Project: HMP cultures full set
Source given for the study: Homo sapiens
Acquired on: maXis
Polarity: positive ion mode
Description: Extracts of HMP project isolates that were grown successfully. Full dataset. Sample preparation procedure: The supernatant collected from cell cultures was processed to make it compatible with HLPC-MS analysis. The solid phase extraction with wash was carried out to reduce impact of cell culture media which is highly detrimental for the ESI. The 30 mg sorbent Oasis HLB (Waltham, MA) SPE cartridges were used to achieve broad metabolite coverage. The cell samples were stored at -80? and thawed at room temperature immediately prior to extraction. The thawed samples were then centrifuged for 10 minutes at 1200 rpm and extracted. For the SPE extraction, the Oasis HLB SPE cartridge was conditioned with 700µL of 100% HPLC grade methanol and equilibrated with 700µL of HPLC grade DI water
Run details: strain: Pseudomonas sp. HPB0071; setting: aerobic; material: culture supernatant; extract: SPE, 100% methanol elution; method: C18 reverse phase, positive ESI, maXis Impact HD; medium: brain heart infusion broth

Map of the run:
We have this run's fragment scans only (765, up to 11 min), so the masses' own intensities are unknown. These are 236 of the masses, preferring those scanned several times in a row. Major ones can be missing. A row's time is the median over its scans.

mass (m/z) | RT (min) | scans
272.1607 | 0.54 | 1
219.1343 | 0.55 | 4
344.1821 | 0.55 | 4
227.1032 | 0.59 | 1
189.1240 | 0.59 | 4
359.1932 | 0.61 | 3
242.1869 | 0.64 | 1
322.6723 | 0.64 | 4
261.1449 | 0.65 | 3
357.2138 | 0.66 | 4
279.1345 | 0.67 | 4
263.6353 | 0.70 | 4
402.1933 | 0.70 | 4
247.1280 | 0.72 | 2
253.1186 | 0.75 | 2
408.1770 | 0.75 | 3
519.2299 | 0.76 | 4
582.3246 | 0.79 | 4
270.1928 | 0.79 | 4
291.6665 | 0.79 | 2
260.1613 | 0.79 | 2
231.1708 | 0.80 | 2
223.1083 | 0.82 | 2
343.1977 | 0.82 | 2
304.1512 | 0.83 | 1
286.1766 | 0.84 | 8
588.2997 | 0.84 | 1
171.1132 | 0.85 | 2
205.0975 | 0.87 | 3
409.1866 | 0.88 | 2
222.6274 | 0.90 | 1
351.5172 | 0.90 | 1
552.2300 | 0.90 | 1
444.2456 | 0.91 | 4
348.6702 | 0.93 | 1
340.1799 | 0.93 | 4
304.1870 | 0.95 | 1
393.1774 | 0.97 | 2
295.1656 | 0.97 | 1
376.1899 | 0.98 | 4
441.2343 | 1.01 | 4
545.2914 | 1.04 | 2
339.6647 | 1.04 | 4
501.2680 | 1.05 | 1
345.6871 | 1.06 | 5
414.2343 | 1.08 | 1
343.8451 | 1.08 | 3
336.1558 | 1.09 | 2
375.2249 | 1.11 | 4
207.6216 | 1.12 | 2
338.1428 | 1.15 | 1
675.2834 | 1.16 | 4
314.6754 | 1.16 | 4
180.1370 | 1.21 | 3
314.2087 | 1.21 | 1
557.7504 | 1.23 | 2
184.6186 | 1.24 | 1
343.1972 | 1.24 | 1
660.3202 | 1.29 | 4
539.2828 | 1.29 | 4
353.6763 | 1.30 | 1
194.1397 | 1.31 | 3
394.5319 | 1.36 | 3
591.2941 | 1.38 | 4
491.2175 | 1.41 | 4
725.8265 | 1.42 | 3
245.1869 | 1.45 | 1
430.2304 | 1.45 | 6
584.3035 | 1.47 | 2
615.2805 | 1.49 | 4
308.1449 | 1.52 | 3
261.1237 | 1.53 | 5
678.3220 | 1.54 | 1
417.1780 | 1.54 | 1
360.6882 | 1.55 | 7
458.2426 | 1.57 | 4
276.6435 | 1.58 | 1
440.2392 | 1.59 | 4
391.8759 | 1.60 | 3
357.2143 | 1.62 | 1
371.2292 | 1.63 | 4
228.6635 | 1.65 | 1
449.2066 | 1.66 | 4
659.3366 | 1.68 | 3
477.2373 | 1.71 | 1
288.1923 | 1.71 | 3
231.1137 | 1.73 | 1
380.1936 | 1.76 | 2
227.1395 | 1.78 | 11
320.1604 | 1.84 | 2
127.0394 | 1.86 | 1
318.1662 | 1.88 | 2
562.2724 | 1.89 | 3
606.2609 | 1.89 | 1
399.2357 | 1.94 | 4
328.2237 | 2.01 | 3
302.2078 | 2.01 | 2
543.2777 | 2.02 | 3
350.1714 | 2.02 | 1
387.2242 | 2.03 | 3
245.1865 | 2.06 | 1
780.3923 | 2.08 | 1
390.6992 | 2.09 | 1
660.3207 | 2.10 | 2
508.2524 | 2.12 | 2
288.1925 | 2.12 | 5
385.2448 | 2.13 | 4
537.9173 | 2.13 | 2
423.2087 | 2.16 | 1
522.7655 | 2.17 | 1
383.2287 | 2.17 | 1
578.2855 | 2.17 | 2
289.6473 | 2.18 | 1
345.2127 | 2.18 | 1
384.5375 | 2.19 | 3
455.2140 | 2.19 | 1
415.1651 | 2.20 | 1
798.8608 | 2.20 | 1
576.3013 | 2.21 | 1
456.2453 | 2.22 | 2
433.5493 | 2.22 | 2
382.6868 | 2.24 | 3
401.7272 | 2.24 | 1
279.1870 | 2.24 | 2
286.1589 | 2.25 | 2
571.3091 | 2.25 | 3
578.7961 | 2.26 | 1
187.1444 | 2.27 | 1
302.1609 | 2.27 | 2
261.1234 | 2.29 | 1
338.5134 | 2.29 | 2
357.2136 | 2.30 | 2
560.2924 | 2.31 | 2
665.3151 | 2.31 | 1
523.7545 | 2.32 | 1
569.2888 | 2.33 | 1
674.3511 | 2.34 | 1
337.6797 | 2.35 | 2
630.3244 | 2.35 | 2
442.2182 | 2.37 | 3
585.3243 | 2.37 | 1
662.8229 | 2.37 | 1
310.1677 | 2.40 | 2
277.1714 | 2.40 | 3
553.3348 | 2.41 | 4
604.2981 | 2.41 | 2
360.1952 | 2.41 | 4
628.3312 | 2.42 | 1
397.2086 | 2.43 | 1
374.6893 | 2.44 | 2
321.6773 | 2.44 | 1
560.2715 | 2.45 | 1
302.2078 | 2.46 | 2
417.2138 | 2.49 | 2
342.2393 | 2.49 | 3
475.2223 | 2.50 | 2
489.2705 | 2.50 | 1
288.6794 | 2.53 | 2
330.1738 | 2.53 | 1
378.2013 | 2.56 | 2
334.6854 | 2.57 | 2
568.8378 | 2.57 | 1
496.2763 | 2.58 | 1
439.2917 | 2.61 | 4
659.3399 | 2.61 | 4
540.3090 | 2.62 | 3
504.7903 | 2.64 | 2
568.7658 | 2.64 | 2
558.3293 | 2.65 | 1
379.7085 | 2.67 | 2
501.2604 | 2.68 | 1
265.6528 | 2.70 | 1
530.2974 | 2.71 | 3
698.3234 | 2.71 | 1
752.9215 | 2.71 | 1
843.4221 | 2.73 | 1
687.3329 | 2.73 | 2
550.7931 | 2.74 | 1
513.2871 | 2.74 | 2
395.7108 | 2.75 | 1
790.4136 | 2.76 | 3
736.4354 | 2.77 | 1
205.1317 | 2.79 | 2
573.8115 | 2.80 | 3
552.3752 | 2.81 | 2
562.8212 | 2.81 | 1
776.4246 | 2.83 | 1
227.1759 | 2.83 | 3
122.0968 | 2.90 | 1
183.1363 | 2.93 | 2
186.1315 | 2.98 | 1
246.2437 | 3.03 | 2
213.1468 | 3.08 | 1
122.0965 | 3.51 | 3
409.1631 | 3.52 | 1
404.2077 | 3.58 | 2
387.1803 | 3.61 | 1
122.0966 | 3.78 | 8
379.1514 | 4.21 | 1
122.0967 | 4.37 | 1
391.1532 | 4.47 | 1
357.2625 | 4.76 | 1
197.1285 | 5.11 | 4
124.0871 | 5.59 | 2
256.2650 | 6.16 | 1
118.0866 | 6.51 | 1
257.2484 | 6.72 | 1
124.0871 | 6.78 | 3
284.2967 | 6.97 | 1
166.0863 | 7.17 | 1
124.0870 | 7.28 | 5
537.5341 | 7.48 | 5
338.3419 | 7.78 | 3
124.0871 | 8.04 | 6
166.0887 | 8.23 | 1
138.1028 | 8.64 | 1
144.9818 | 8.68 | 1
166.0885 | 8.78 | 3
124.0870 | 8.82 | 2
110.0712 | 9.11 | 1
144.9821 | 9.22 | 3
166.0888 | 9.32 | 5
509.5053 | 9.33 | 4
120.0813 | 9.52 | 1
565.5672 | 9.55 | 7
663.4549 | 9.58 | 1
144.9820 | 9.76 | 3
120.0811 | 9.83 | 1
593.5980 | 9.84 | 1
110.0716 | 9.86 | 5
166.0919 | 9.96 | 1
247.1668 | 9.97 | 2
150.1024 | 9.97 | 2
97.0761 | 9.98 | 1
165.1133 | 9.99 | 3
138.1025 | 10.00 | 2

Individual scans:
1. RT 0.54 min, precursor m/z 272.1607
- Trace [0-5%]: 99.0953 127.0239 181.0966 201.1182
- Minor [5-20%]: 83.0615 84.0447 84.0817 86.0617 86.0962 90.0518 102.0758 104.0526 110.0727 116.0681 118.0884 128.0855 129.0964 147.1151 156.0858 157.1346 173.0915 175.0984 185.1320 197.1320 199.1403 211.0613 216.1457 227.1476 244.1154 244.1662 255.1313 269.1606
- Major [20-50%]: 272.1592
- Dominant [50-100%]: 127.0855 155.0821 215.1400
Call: Tentatively Gly-Pro-Val, CC(C)C(NC(=O)C1CCCN1C(=O)CN)C(=O)O or a related isomer (C12H21N3O4, [M+H]+). (p = 0.57).
Peak formulas, by exact mass: 84.0447 C4H6NO+; 84.0817 C5H10N+; 86.0962 C5H12N+; 127.0855 C6H11N2O+; 155.0821 C7H11N2O2+; 173.0915 C7H13N2O3+; 181.0966 C9H13N2O2+; 215.1400 C10H19N2O3+; 244.1662 C11H22N3O3+; 255.1313 C12H19N2O4+; 272.1592 C12H22N3O4+ (precursor)

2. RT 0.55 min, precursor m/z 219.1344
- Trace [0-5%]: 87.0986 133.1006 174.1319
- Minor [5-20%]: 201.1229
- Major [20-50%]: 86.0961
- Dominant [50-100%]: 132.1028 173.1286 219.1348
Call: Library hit: Serylleucine; C9H18N2O4; [M+H]+; CC(C)CC(NC(=O)C(N)CO)C(=O)O. Stereochemistry is not determined. Belongs to Carboxylic acids and derivatives.
Peak formulas, by exact mass: 86.0961 C5H12N+; 173.1286 C8H17N2O2+; 201.1229 C9H17N2O3+; 219.1348 C9H19N2O4+ (precursor)

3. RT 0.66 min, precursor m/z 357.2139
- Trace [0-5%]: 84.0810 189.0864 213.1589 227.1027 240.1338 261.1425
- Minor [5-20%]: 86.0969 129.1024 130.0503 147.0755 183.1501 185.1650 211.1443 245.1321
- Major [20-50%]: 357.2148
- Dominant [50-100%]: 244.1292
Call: Tentatively Ile-Pro-Gln, CCC(C)C(N)C(=O)N1CCCC1C(=O)NC(CCC(N)=O)C(=O)O or a related isomer (C16H28N4O5, [M+H]+). (p = 0.52).
Chance of each structure for C16H28N4O5 [M+H]+: Ile-Pro-Gln, CCC(C)C(N)C(=O)N1CCCC1C(=O)NC(CCC(N)=O)C(=O)O (26%); Leu-Pro-Gln, CC(C)CC(N)C(=O)N1CCCC1C(=O)NC(CCC(N)=O)C(=O)O (15%); other (59%)
Peak formulas, by exact mass: 84.0810 C5H10N+; 86.0969 C5H12N+; 129.1024 C6H13N2O+; 130.0503 C5H8NO3+; 147.0755 C5H11N2O3+; 183.1501 C10H19N2O+; 185.1650 C10H21N2O+; 189.0864 C7H13N2O4+; 211.1443 C11H19N2O2+; 240.1338 C11H18N3O3+; 244.1292 C10H18N3O4+; 357.2148 C16H29N4O5+ (precursor)

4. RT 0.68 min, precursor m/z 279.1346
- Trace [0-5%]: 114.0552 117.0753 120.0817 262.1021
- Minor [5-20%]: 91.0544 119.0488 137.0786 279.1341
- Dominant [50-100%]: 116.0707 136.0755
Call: [M+H]+ of tyrosyl-proline (C14H18N2O4); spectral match. NC(Cc1ccc(O)cc1)C(=O)N1CCCC1C(=O)O. Belongs to Organic acids and derivatives / Carboxylic acids and derivatives.
Peak formulas, by exact mass: 91.0544 C7H7+ benzyl/tropylium; 114.0552 C5H8NO2+ (*N1CCCC1C(=O)O); 116.0707 C5H10NO2+ (*N1CCCC1C(=O)O); 119.0488 C8H7O+; 120.0817 C8H10N+ phenylalanine immonium; 136.0755 C8H10NO+ tyrosine immonium; 279.1341 C14H19N2O4+ (precursor)

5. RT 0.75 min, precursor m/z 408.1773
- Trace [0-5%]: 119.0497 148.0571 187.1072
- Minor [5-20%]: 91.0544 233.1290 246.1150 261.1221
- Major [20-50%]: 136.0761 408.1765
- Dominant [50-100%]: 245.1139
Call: [M+H]+ of C19H25N3O7; probably Tyr-Pro-Glu, NC(Cc1ccc(O)cc1)C(=O)N1CCCC1C(=O)NC(CCC(=O)O)C(=O)O or a near isomer. (p = 0.76). Class: Polypeptides.
Peak formulas, by exact mass: 91.0544 C7H7+; 119.0497 C8H7O+; 136.0761 C8H10NO+; 233.1290 C13H17N2O2+; 245.1139 C10H17N2O5+; 261.1221 C14H17N2O3+; 408.1765 C19H26N3O7+ (precursor)

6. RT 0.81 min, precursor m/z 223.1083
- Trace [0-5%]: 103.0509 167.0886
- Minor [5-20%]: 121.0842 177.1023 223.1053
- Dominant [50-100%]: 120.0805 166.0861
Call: Putatively Glycyl-L-phenylalanine (C11H14N2O3, [M+H]+): NCC(=O)NC(Cc1ccccc1)C(=O)O. Compound class: Carboxylic acids and derivatives.
Peak formulas, by exact mass: 103.0509 C3H7N2O2+; 120.0805 C8H10N+ phenylalanine immonium; 166.0861 C9H12NO2+ (*NC(Cc1ccccc1)C(=O)O); 177.1023 C10H13N2O+; 223.1053 C11H15N2O3+ (precursor)

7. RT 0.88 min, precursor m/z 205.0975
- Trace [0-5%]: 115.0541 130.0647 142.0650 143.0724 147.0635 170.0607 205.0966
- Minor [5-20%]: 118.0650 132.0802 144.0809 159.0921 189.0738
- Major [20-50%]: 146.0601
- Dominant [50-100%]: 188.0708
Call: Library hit: Tryptophan; C11H12N2O2; [M+H]+; [nH]1cc(CC(N)C(=O)O)c2ccccc12. The isomer O=C(O)CNCc1c[nH]c2ccccc12 fits about as well. Class: Indoles and derivatives.
Peak formulas, by exact mass: 115.0541 C9H7+; 118.0650 C8H8N+; 130.0647 C9H8N+; 132.0802 C9H10N+; 142.0650 C10H8N+; 144.0809 C10H10N+; 146.0601 C9H8NO+; 159.0921 C10H11N2+; 170.0607 C11H8NO+; 188.0708 C11H10NO2+; 205.0966 C11H13N2O2+ (precursor)

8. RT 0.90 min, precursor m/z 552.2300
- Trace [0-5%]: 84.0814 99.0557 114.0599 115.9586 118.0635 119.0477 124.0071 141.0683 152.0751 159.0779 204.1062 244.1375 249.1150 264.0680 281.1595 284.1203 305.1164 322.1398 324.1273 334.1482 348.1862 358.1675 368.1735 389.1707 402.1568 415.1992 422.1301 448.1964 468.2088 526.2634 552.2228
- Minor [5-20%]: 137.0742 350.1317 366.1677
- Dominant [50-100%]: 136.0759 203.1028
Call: Tentatively CC(NC(=O)C(N)CC(=O)O)C(=O)NC(Cc1ccc(O)cc1)C(=O)N1CCCC1C(=O)NC(CO)C(=O)O or a related isomer (C24H33N5O10, [M+H]+). (p = 0.52). Class: Polypeptides.
Peak formulas, by exact mass: 136.0759 C8H10NO+; 203.1028 C8H15N2O4+; 552.2228 C24H34N5O10+ (precursor)

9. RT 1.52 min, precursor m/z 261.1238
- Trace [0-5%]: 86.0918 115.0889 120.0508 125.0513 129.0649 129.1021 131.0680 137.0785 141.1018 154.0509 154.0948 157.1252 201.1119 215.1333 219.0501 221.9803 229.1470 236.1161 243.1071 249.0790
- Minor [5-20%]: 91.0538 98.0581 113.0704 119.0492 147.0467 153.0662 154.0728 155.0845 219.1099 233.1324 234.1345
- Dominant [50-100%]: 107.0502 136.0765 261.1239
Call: [M+H]+ of C14H16N2O3; probably cyclo(tyrosyl-prolyl), O=C1NC(Cc2ccc(O)cc2)C(=O)N2CCCC12 or a near isomer. (p = 0.85). Class: Carboxylic acids and derivatives. A better scan would help confirm this.
Peak formulas, by exact mass: 91.0538 C7H7+; 113.0704 C5H9N2O+; 119.0492 C8H7O+; 129.0649 C5H9N2O2+; 136.0765 C8H10NO+; 141.1018 C7H13N2O+; 153.0662 C7H9N2O2+; 154.0728 C7H10N2O2+•; 155.0845 C12H11+; 261.1239 C14H17N2O3+ (precursor)

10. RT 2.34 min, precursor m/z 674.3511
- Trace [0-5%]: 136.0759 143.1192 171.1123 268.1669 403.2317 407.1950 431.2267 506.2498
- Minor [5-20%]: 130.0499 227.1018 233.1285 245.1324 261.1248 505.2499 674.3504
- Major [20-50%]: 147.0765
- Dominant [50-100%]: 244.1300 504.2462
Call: Tentatively CC(N)C(=O)NC(C(=O)N1CCCC1C(=O)NC(Cc1ccc(O)cc1)C(=O)N1CCCC1C(=O)NC(CCC(N)=O)C(=O)O)C(C)C or a related isomer (C32H47N7O9, [M+H]+). (p = 0.51).
Peak formulas, by exact mass: 130.0499 C5H8NO3+; 136.0759 C8H10NO+; 147.0765 C5H11N2O3+; 233.1285 C13H17N2O2+; 674.3504 C32H48N7O9+ (precursor)

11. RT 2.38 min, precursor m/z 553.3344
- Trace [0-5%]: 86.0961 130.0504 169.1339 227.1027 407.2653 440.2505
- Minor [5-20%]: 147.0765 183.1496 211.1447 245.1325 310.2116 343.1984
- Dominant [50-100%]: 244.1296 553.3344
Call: Tentatively CC(C)CC(N)C(=O)N1CCCC1C(=O)NC(C(=O)N1CCCC1C(=O)NC(CCC(N)=O)C(=O)O)C(C)C or a related isomer (C26H44N6O7, [M+H]+). (p = 0.54).
Peak formulas, by exact mass: 130.0504 C5H8NO3+; 147.0765 C5H11N2O3+; 183.1496 C10H19N2O+; 211.1447 C11H19N2O2+; 310.2116 C16H28N3O3+; 553.3344 C26H45N6O7+ (precursor)

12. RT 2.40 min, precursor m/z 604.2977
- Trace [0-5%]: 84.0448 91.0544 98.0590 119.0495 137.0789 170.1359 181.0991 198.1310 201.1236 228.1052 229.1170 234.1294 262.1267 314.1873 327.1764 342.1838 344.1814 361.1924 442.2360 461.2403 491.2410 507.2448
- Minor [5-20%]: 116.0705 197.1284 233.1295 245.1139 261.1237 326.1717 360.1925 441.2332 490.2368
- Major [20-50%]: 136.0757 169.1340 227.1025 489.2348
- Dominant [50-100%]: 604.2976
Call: [M+H]+ of C29H41N5O9; probably beta-casochemotide-1, CC(C)C(NC(=O)C1CCCN1C(=O)C(N)Cc1ccc(O)cc1)C(=O)NC(CCC(=O)O)C(=O)N1CCCC1C(=O)O or a near isomer. (p = 0.78). Class: Polypeptides.
Peak formulas, by exact mass: 116.0705 C5H10NO2+; 136.0757 C8H10NO+; 169.1340 C9H17N2O+; 197.1284 C10H17N2O2+; 227.1025 C10H15N2O4+; 229.1170 C10H17N2O4+; 233.1295 C13H17N2O2+; 245.1139 C10H17N2O5+; 261.1237 C14H17N2O3+; 344.1814 C15H26N3O6+; 441.2332 C20H33N4O7+; 489.2348 C24H33N4O7+; 604.2976 C29H42N5O9+ (precursor)

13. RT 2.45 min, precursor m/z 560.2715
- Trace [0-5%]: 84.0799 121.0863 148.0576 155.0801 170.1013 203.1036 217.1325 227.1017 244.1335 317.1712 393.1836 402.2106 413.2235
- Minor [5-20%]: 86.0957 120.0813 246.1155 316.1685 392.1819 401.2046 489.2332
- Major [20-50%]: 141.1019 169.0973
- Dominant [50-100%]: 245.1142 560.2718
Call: [M+H]+ of C27H37N5O8; probably CC(N)C(=O)N1CCCC1C(=O)NC(Cc1ccccc1)C(=O)N1CCCC1C(=O)NC(CCC(=O)O)C(=O)O or a near isomer. (p = 0.76). Class: Polypeptides.
Peak formulas, by exact mass: 86.0957 C5H12N+; 120.0813 C8H10N+; 141.1019 C7H13N2O+; 155.0801 C7H11N2O2+; 169.0973 C8H13N2O2+; 217.1325 C13H17N2O+; 245.1142 C10H17N2O5+; 489.2332 C24H33N4O7+; 560.2718 C27H38N5O8+ (precursor)

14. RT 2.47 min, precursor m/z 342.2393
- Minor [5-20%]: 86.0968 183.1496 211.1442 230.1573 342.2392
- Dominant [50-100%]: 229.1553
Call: Level 2: diprotin A | C17H31N3O4 | [M+H]+ | CCC(C)C(N)C(=O)N1CCCC1C(=O)NC(C(=O)O)C(C)CC Isomers are not excluded. Compound class: Organic acids and derivatives > Carboxylic acids and derivatives.
Peak formulas, by exact mass: 86.0968 C5H12N+; 183.1496 C10H19N2O+; 211.1442 C11H19N2O2+; 229.1553 C11H21N2O3+; 342.2392 C17H32N3O4+ (precursor)

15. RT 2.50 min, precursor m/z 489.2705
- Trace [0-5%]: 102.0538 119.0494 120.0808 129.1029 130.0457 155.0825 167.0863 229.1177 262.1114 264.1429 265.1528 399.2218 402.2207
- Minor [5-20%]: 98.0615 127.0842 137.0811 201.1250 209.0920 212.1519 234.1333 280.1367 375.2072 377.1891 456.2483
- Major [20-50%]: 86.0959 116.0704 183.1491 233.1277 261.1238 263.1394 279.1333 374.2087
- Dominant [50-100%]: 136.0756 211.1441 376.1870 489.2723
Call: Tentatively CC(C)CC(N)C(=O)N1CCCC1C(=O)NC(Cc1ccc(O)cc1)C(=O)N1CCCC1C(=O)O or a related isomer (C25H36N4O6, [M+H]+). (p = 0.52). Class: Polypeptides.
Chance of each structure for C25H36N4O6 [M+H]+: CC(C)CC(N)C(=O)N1CCCC1C(=O)NC(Cc1ccc(O)cc1)C(=O)N1CCCC1C(=O)O (34%); CCC(C)C(N)C(=O)N1CCCC1C(=O)NC(Cc1ccc(O)cc1)C(=O)N1CCCC1C(=O)O (in silico) (6%); other (60%)
Peak formulas, by exact mass: 86.0959 C5H12N+; 102.0538 C4H8NO2+; 116.0704 C5H10NO2+; 119.0494 C8H7O+; 120.0808 C8H10N+; 129.1029 C6H13N2O+; 136.0756 C8H10NO+; 183.1491 C10H19N2O+; 209.0920 C10H13N2O3+; 211.1441 C11H19N2O2+; 229.1177 C10H17N2O4+; 233.1277 C13H17N2O2+; 261.1238 C14H17N2O3+; 263.1394 C14H19N2O3+; 279.1333 C14H19N2O4+; 375.2072 C24H27N2O2+; 399.2218 C18H31N4O6+; 489.2723 C25H37N4O6+ (precursor)

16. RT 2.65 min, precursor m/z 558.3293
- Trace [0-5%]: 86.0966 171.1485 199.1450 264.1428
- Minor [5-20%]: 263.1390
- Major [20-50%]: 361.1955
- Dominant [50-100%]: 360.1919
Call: [M+H]+ of C29H43N5O6; probably CC(C)C(N)C(=O)NC(C(=O)N1CCCC1C(=O)N1CCCC1C(=O)NC(Cc1ccccc1)C(=O)O)C(C)C or a near isomer. (p = 0.78). Class: Polypeptides.
Peak formulas, by exact mass: 263.1390 C14H19N2O3+; 360.1919 C19H26N3O4+

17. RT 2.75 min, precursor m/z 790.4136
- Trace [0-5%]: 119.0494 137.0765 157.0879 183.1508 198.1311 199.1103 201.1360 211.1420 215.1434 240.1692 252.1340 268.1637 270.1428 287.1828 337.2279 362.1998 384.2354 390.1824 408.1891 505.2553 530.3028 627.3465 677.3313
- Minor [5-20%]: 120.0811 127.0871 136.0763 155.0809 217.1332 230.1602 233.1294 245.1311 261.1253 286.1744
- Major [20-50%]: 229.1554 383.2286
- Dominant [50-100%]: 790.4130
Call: [M+H]+ of C41H55N7O9; probably CCC(C)C(NC(=O)C1CCCN1C(=O)CNC(=O)C1CCCN1C(=O)C(Cc1ccccc1)NC(=O)C1CCCN1C(=O)C(N)Cc1ccc(O)cc1)C(=O)O or a near isomer. (p = 0.71).
Peak formulas, by exact mass: 119.0494 C8H7O+; 120.0811 C8H10N+; 127.0871 C6H11N2O+; 136.0763 C8H10NO+; 155.0809 C7H11N2O2+; 199.1103 C14H15O+; 215.1434 C15H19O+; 217.1332 C13H17N2O+; 229.1554 C11H21N2O3+; 233.1294 C13H17N2O2+; 240.1692 C12H22N3O2+; 245.1311 C19H17+; 252.1340 C12H18N3O3+; 268.1637 C13H22N3O3+; 337.2279 C22H29N2O+; 790.4130 C41H56N7O9+ (precursor)

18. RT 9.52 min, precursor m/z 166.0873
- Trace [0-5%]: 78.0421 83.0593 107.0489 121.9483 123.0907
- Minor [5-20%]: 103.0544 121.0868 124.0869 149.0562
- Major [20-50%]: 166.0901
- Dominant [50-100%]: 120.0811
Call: [M+H]+ of C9H11NO2; best candidate, uncertain: Phenylalanine, NC(Cc1ccccc1)C(=O)O. A better scan would help confirm this. (p = 0.67).
Chance of each structure for C9H11NO2 [M+H]+: Phenylalanine, NC(Cc1ccccc1)C(=O)O (67%); other (33%)
Peak formulas, by exact mass: 103.0544 C8H7+; 107.0489 C7H7O+; 120.0811 C8H10N+

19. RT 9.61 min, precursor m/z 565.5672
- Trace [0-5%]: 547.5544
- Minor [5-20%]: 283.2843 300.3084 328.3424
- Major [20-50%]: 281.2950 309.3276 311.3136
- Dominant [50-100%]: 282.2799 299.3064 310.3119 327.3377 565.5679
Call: [M+H]+ of C36H72N2O2; probably N-[2-(hexadecanoylamino)ethyl]octadecanamide, CCCCCCCCCCCCCCCCCC(=O)NCCNC(=O)CCCCCCCCCCCCCCC or a near isomer. (p = 0.73). Class: Fatty Acyls.
Peak formulas, by exact mass: 281.2950 C18H37N2+; 282.2799 C18H36NO+; 299.3064 C18H39N2O+; 309.3276 C20H41N2+; 310.3119 C20H40NO+; 327.3377 C20H43N2O+; 565.5679 C36H73N2O2+ (precursor)

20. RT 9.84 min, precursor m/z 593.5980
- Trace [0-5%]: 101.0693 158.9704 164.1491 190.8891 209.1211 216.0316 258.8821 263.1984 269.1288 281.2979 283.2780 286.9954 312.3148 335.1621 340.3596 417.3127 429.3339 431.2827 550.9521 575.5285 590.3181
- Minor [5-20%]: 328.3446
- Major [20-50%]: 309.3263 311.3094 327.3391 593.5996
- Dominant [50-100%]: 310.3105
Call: Tentatively CCCCCCCCCCCCCCCCCC(=O)NCCNC(=O)CCCCCCCCCCCCCCCCC or a related isomer (C38H76N2O2, [M+H]+). (p = 0.61). Class: Fatty Acyls. A better scan would help confirm this.
Peak formulas, by exact mass: 309.3263 C20H41N2+; 310.3105 C20H40NO+; 593.5996 C38H77N2O2+ (precursor)

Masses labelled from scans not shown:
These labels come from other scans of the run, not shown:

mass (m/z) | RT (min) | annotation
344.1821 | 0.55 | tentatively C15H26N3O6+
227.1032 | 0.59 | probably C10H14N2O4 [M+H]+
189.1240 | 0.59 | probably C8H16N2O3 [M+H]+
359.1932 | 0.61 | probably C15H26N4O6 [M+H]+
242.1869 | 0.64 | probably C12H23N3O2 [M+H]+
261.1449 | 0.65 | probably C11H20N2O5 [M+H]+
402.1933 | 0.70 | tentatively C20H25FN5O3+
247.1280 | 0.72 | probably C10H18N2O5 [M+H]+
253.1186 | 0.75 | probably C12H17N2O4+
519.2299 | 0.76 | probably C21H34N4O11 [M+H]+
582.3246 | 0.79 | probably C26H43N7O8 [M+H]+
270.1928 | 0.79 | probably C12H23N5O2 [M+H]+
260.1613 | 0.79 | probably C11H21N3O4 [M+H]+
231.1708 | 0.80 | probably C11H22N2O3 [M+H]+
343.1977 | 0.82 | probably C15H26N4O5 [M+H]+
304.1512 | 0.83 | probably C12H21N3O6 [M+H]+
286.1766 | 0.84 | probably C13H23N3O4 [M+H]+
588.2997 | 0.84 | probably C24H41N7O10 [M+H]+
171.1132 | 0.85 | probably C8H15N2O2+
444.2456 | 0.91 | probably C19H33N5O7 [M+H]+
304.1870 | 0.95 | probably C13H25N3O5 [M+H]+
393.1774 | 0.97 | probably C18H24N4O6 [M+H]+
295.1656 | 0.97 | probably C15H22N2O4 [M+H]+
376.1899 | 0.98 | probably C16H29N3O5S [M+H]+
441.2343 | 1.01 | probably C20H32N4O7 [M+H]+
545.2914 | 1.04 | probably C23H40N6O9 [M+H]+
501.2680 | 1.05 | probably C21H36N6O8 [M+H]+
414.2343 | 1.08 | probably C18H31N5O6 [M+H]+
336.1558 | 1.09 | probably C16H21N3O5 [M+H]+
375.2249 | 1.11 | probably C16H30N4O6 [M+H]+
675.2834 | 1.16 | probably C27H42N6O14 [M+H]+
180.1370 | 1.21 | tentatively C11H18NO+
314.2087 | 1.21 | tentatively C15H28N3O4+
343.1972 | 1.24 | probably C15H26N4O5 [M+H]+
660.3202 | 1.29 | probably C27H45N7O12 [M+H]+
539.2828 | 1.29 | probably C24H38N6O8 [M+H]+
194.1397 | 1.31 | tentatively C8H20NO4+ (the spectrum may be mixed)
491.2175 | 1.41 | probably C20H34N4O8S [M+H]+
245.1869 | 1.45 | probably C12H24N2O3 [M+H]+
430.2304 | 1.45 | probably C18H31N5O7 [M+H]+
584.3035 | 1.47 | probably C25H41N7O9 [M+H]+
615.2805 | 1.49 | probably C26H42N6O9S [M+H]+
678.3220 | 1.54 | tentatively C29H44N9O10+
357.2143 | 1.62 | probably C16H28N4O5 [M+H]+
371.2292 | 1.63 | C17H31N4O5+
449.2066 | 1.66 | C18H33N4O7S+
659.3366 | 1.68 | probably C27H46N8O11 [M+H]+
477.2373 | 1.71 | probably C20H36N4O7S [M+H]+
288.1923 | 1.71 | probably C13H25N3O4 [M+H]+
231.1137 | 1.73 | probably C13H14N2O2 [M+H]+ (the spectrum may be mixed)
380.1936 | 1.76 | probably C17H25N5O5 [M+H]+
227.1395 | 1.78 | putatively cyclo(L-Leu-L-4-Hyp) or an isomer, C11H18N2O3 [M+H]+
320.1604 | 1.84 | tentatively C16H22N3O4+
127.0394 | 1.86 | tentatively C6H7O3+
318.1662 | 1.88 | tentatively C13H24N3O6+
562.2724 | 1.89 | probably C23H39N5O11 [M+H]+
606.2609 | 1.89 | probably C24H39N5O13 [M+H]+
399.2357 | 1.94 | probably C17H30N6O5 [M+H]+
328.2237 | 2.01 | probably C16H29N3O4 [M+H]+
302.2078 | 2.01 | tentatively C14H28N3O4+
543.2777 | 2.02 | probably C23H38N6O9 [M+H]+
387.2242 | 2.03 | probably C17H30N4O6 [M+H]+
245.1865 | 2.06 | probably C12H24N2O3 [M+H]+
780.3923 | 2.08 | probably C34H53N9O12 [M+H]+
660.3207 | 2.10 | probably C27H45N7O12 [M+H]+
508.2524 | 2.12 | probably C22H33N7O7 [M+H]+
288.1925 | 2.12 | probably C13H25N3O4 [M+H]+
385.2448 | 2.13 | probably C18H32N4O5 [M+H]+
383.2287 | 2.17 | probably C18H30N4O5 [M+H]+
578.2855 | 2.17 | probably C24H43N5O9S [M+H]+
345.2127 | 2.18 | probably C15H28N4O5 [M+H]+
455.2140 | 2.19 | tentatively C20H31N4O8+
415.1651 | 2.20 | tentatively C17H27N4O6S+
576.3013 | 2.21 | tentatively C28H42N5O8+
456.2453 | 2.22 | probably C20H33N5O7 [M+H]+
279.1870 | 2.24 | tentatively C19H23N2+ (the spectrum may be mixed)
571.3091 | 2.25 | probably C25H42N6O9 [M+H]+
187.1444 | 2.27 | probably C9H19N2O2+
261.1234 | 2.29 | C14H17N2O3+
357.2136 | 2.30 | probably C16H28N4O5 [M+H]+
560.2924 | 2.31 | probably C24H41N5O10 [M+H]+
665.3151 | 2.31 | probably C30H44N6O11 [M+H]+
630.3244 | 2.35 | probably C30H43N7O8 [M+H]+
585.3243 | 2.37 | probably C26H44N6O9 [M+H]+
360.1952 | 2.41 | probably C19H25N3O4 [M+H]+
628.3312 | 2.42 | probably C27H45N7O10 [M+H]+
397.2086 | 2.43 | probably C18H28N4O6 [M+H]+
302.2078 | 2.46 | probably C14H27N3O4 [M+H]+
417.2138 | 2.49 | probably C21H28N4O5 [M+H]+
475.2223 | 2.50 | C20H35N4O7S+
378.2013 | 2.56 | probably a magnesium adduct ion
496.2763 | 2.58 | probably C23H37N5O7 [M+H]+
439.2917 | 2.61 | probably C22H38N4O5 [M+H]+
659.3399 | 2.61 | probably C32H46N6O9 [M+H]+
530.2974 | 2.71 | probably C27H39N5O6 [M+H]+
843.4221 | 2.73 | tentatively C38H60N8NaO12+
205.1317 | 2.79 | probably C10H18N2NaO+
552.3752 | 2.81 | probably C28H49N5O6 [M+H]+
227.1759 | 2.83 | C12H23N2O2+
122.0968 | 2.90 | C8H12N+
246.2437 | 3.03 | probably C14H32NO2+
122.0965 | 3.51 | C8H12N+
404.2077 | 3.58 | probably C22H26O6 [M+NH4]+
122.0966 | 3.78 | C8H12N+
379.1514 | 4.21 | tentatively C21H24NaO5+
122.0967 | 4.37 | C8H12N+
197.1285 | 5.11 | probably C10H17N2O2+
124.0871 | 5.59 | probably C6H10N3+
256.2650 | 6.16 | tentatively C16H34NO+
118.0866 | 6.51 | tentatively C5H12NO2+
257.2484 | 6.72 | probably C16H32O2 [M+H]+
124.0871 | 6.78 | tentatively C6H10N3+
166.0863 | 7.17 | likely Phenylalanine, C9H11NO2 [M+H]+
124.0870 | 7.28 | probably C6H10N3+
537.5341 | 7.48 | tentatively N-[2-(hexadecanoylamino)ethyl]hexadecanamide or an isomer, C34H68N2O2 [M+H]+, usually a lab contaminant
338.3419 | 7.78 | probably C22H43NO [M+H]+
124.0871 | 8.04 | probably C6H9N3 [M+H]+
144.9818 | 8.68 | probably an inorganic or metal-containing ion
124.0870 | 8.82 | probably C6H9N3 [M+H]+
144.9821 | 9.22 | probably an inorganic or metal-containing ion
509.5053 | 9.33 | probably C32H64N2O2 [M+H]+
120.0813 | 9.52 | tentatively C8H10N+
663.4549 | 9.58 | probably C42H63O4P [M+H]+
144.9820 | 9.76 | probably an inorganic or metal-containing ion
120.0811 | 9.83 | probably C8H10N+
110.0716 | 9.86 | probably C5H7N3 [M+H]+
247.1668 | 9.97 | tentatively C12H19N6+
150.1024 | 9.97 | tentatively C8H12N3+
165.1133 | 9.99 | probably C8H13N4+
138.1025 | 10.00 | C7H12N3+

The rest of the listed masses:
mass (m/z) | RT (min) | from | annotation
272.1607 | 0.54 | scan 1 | tentatively Gly-Pro-Val or an isomer, C12H21N3O4 [M+H]+
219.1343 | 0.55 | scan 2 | putatively Serylleucine or an isomer, C9H18N2O4 [M+H]+
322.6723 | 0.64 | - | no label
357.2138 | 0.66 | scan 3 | tentatively Ile-Pro-Gln or an isomer, C16H28N4O5 [M+H]+
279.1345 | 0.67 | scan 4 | putatively tyrosyl-proline, C14H18N2O4 [M+H]+
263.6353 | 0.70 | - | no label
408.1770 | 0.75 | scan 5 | likely Tyr-Pro-Glu or an isomer, C19H25N3O7 [M+H]+
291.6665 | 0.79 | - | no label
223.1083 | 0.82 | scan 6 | putatively Glycyl-L-phenylalanine, C11H14N2O3 [M+H]+
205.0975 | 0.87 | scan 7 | putatively Tryptophan or an isomer, C11H12N2O2 [M+H]+
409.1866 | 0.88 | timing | probably [2M+H]+ of the molecule that gives 205.0975 (putatively Tryptophan or an isomer)
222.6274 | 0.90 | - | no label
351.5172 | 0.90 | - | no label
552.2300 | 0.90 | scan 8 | tentatively CC(NC(=O)C(N)CC(=O)O)C(=O)NC(Cc1ccc(O)cc1)C(=O)N1CCCC1C(=O)NC(CO)C(=O)O or an isomer, C24H33N5O10 [M+H]+
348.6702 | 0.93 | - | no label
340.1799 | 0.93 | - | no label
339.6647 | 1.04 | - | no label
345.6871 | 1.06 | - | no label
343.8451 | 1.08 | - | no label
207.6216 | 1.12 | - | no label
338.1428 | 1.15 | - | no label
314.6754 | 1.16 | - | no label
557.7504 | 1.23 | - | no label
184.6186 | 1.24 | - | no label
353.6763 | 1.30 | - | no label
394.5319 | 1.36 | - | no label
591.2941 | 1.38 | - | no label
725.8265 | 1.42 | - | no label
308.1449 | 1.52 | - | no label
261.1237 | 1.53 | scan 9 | likely cyclo(tyrosyl-prolyl) or an isomer, C14H16N2O3 [M+H]+
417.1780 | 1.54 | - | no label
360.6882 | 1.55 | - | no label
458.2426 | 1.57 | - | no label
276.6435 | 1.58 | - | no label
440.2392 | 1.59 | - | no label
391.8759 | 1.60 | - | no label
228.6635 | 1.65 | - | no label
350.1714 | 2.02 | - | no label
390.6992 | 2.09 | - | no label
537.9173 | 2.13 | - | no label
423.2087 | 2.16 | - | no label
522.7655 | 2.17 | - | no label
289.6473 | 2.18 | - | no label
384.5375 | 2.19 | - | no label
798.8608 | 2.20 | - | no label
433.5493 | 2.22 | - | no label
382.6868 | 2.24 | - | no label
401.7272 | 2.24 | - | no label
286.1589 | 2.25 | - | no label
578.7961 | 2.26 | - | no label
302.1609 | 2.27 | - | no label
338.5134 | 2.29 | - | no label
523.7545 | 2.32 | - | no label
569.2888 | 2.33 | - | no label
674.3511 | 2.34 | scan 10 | tentatively CC(N)C(=O)NC(C(=O)N1CCCC1C(=O)NC(Cc1ccc(O)cc1)C(=O)N1CCCC1C(=O)NC(CCC(N)=O)C(=O)O)C(C)C or an isomer, C32H47N7O9 [M+H]+
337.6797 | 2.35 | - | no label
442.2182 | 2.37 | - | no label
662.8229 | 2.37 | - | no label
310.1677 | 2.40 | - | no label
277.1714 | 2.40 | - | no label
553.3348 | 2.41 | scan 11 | tentatively CC(C)CC(N)C(=O)N1CCCC1C(=O)NC(C(=O)N1CCCC1C(=O)NC(CCC(N)=O)C(=O)O)C(C)C or an isomer, C26H44N6O7 [M+H]+
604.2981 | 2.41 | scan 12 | likely beta-casochemotide-1 or an isomer, C29H41N5O9 [M+H]+
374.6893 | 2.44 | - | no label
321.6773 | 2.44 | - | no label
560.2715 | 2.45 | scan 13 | likely CC(N)C(=O)N1CCCC1C(=O)NC(Cc1ccccc1)C(=O)N1CCCC1C(=O)NC(CCC(=O)O)C(=O)O or an isomer, C27H37N5O8 [M+H]+
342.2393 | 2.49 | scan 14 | putatively diprotin A or an isomer, C17H31N3O4 [M+H]+
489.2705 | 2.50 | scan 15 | tentatively CC(C)CC(N)C(=O)N1CCCC1C(=O)NC(Cc1ccc(O)cc1)C(=O)N1CCCC1C(=O)O or an isomer, C25H36N4O6 [M+H]+
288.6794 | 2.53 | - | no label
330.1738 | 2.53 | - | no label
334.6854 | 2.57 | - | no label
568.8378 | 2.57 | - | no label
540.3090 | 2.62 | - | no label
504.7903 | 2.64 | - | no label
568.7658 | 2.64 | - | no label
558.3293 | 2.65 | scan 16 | likely CC(C)C(N)C(=O)NC(C(=O)N1CCCC1C(=O)N1CCCC1C(=O)NC(Cc1ccccc1)C(=O)O)C(C)C or an isomer, C29H43N5O6 [M+H]+
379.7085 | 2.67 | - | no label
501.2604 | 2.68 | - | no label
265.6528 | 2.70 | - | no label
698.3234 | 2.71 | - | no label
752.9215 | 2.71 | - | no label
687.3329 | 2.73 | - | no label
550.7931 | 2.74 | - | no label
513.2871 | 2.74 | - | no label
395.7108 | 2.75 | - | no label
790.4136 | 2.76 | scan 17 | likely CCC(C)C(NC(=O)C1CCCN1C(=O)CNC(=O)C1CCCN1C(=O)C(Cc1ccccc1)NC(=O)C1CCCN1C(=O)C(N)Cc1ccc(O)cc1)C(=O)O or an isomer, C41H55N7O9 [M+H]+
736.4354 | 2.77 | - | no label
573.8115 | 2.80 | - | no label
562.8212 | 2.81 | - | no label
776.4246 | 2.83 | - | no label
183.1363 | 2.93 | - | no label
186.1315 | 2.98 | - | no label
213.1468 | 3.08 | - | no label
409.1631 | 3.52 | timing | probably [M+Na]+ of the molecule that gives 404.2077 (C22H26O6)
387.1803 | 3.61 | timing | probably [M+H]+ of the molecule that gives 404.2077 (C22H26O6)
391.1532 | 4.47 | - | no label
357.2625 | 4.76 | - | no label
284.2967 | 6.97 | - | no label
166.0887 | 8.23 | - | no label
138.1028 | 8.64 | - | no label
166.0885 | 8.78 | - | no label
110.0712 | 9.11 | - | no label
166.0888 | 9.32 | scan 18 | tentatively Phenylalanine, C9H11NO2 [M+H]+
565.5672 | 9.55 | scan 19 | likely N-[2-(hexadecanoylamino)ethyl]octadecanamide or an isomer, C36H72N2O2 [M+H]+, usually a lab contaminant
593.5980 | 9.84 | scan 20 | tentatively CCCCCCCCCCCCCCCCCC(=O)NCCNC(=O)CCCCCCCCCCCCCCCCC or an isomer, C38H76N2O2 [M+H]+, usually a lab contaminant
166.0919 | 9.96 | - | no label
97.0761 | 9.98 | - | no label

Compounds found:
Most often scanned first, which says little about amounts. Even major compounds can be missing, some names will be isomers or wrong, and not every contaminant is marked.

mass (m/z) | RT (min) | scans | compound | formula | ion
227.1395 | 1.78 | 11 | putatively cyclo(L-Leu-L-4-Hyp) or an isomer | C11H18N2O3 | [M+H]+
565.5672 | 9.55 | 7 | likely N-[2-(hexadecanoylamino)ethyl]octadecanamide or an isomer, usually a lab contaminant | C36H72N2O2 | [M+H]+
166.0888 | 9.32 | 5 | tentatively Phenylalanine | C9H11NO2 | [M+H]+
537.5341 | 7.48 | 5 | tentatively N-[2-(hexadecanoylamino)ethyl]hexadecanamide or an isomer, usually a lab contaminant | C34H68N2O2 | [M+H]+
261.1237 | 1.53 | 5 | likely cyclo(tyrosyl-prolyl) or an isomer | C14H16N2O3 | [M+H]+
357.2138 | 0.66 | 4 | tentatively Ile-Pro-Gln or an isomer | C16H28N4O5 | [M+H]+
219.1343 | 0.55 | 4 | putatively Serylleucine or an isomer | C9H18N2O4 | [M+H]+
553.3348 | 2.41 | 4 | tentatively CC(C)CC(N)C(=O)N1CCCC1C(=O)NC(C(=O)N1CCCC1C(=O)NC(CCC(N)=O)C(=O)O)C(C)C or an isomer | C26H44N6O7 | [M+H]+
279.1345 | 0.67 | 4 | putatively tyrosyl-proline | C14H18N2O4 | [M+H]+
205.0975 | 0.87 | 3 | putatively Tryptophan or an isomer | C11H12N2O2 | [M+H]+
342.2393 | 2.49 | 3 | putatively diprotin A or an isomer | C17H31N3O4 | [M+H]+
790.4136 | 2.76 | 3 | likely CCC(C)C(NC(=O)C1CCCN1C(=O)CNC(=O)C1CCCN1C(=O)C(Cc1ccccc1)NC(=O)C1CCCN1C(=O)C(N)Cc1ccc(O)cc1)C(=O)O or an isomer | C41H55N7O9 | [M+H]+
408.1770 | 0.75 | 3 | likely Tyr-Pro-Glu or an isomer | C19H25N3O7 | [M+H]+
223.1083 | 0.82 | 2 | putatively Glycyl-L-phenylalanine | C11H14N2O3 | [M+H]+
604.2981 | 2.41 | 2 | likely beta-casochemotide-1 or an isomer | C29H41N5O9 | [M+H]+
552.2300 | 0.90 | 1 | tentatively CC(NC(=O)C(N)CC(=O)O)C(=O)NC(Cc1ccc(O)cc1)C(=O)N1CCCC1C(=O)NC(CO)C(=O)O or an isomer | C24H33N5O10 | [M+H]+
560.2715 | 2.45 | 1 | likely CC(N)C(=O)N1CCCC1C(=O)NC(Cc1ccccc1)C(=O)N1CCCC1C(=O)NC(CCC(=O)O)C(=O)O or an isomer | C27H37N5O8 | [M+H]+
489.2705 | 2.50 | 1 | tentatively CC(C)CC(N)C(=O)N1CCCC1C(=O)NC(Cc1ccc(O)cc1)C(=O)N1CCCC1C(=O)O or an isomer | C25H36N4O6 | [M+H]+
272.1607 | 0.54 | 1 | tentatively Gly-Pro-Val or an isomer | C12H21N3O4 | [M+H]+
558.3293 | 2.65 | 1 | likely CC(C)C(N)C(=O)NC(C(=O)N1CCCC1C(=O)N1CCCC1C(=O)NC(Cc1ccccc1)C(=O)O)C(C)C or an isomer | C29H43N5O6 | [M+H]+
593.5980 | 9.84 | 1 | tentatively CCCCCCCCCCCCCCCCCC(=O)NCCNC(=O)CCCCCCCCCCCCCCCCC or an isomer, usually a lab contaminant | C38H76N2O2 | [M+H]+
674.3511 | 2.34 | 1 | tentatively CC(N)C(=O)NC(C(=O)N1CCCC1C(=O)NC(Cc1ccc(O)cc1)C(=O)N1CCCC1C(=O)NC(CCC(N)=O)C(=O)O)C(C)C or an isomer | C32H47N7O9 | [M+H]+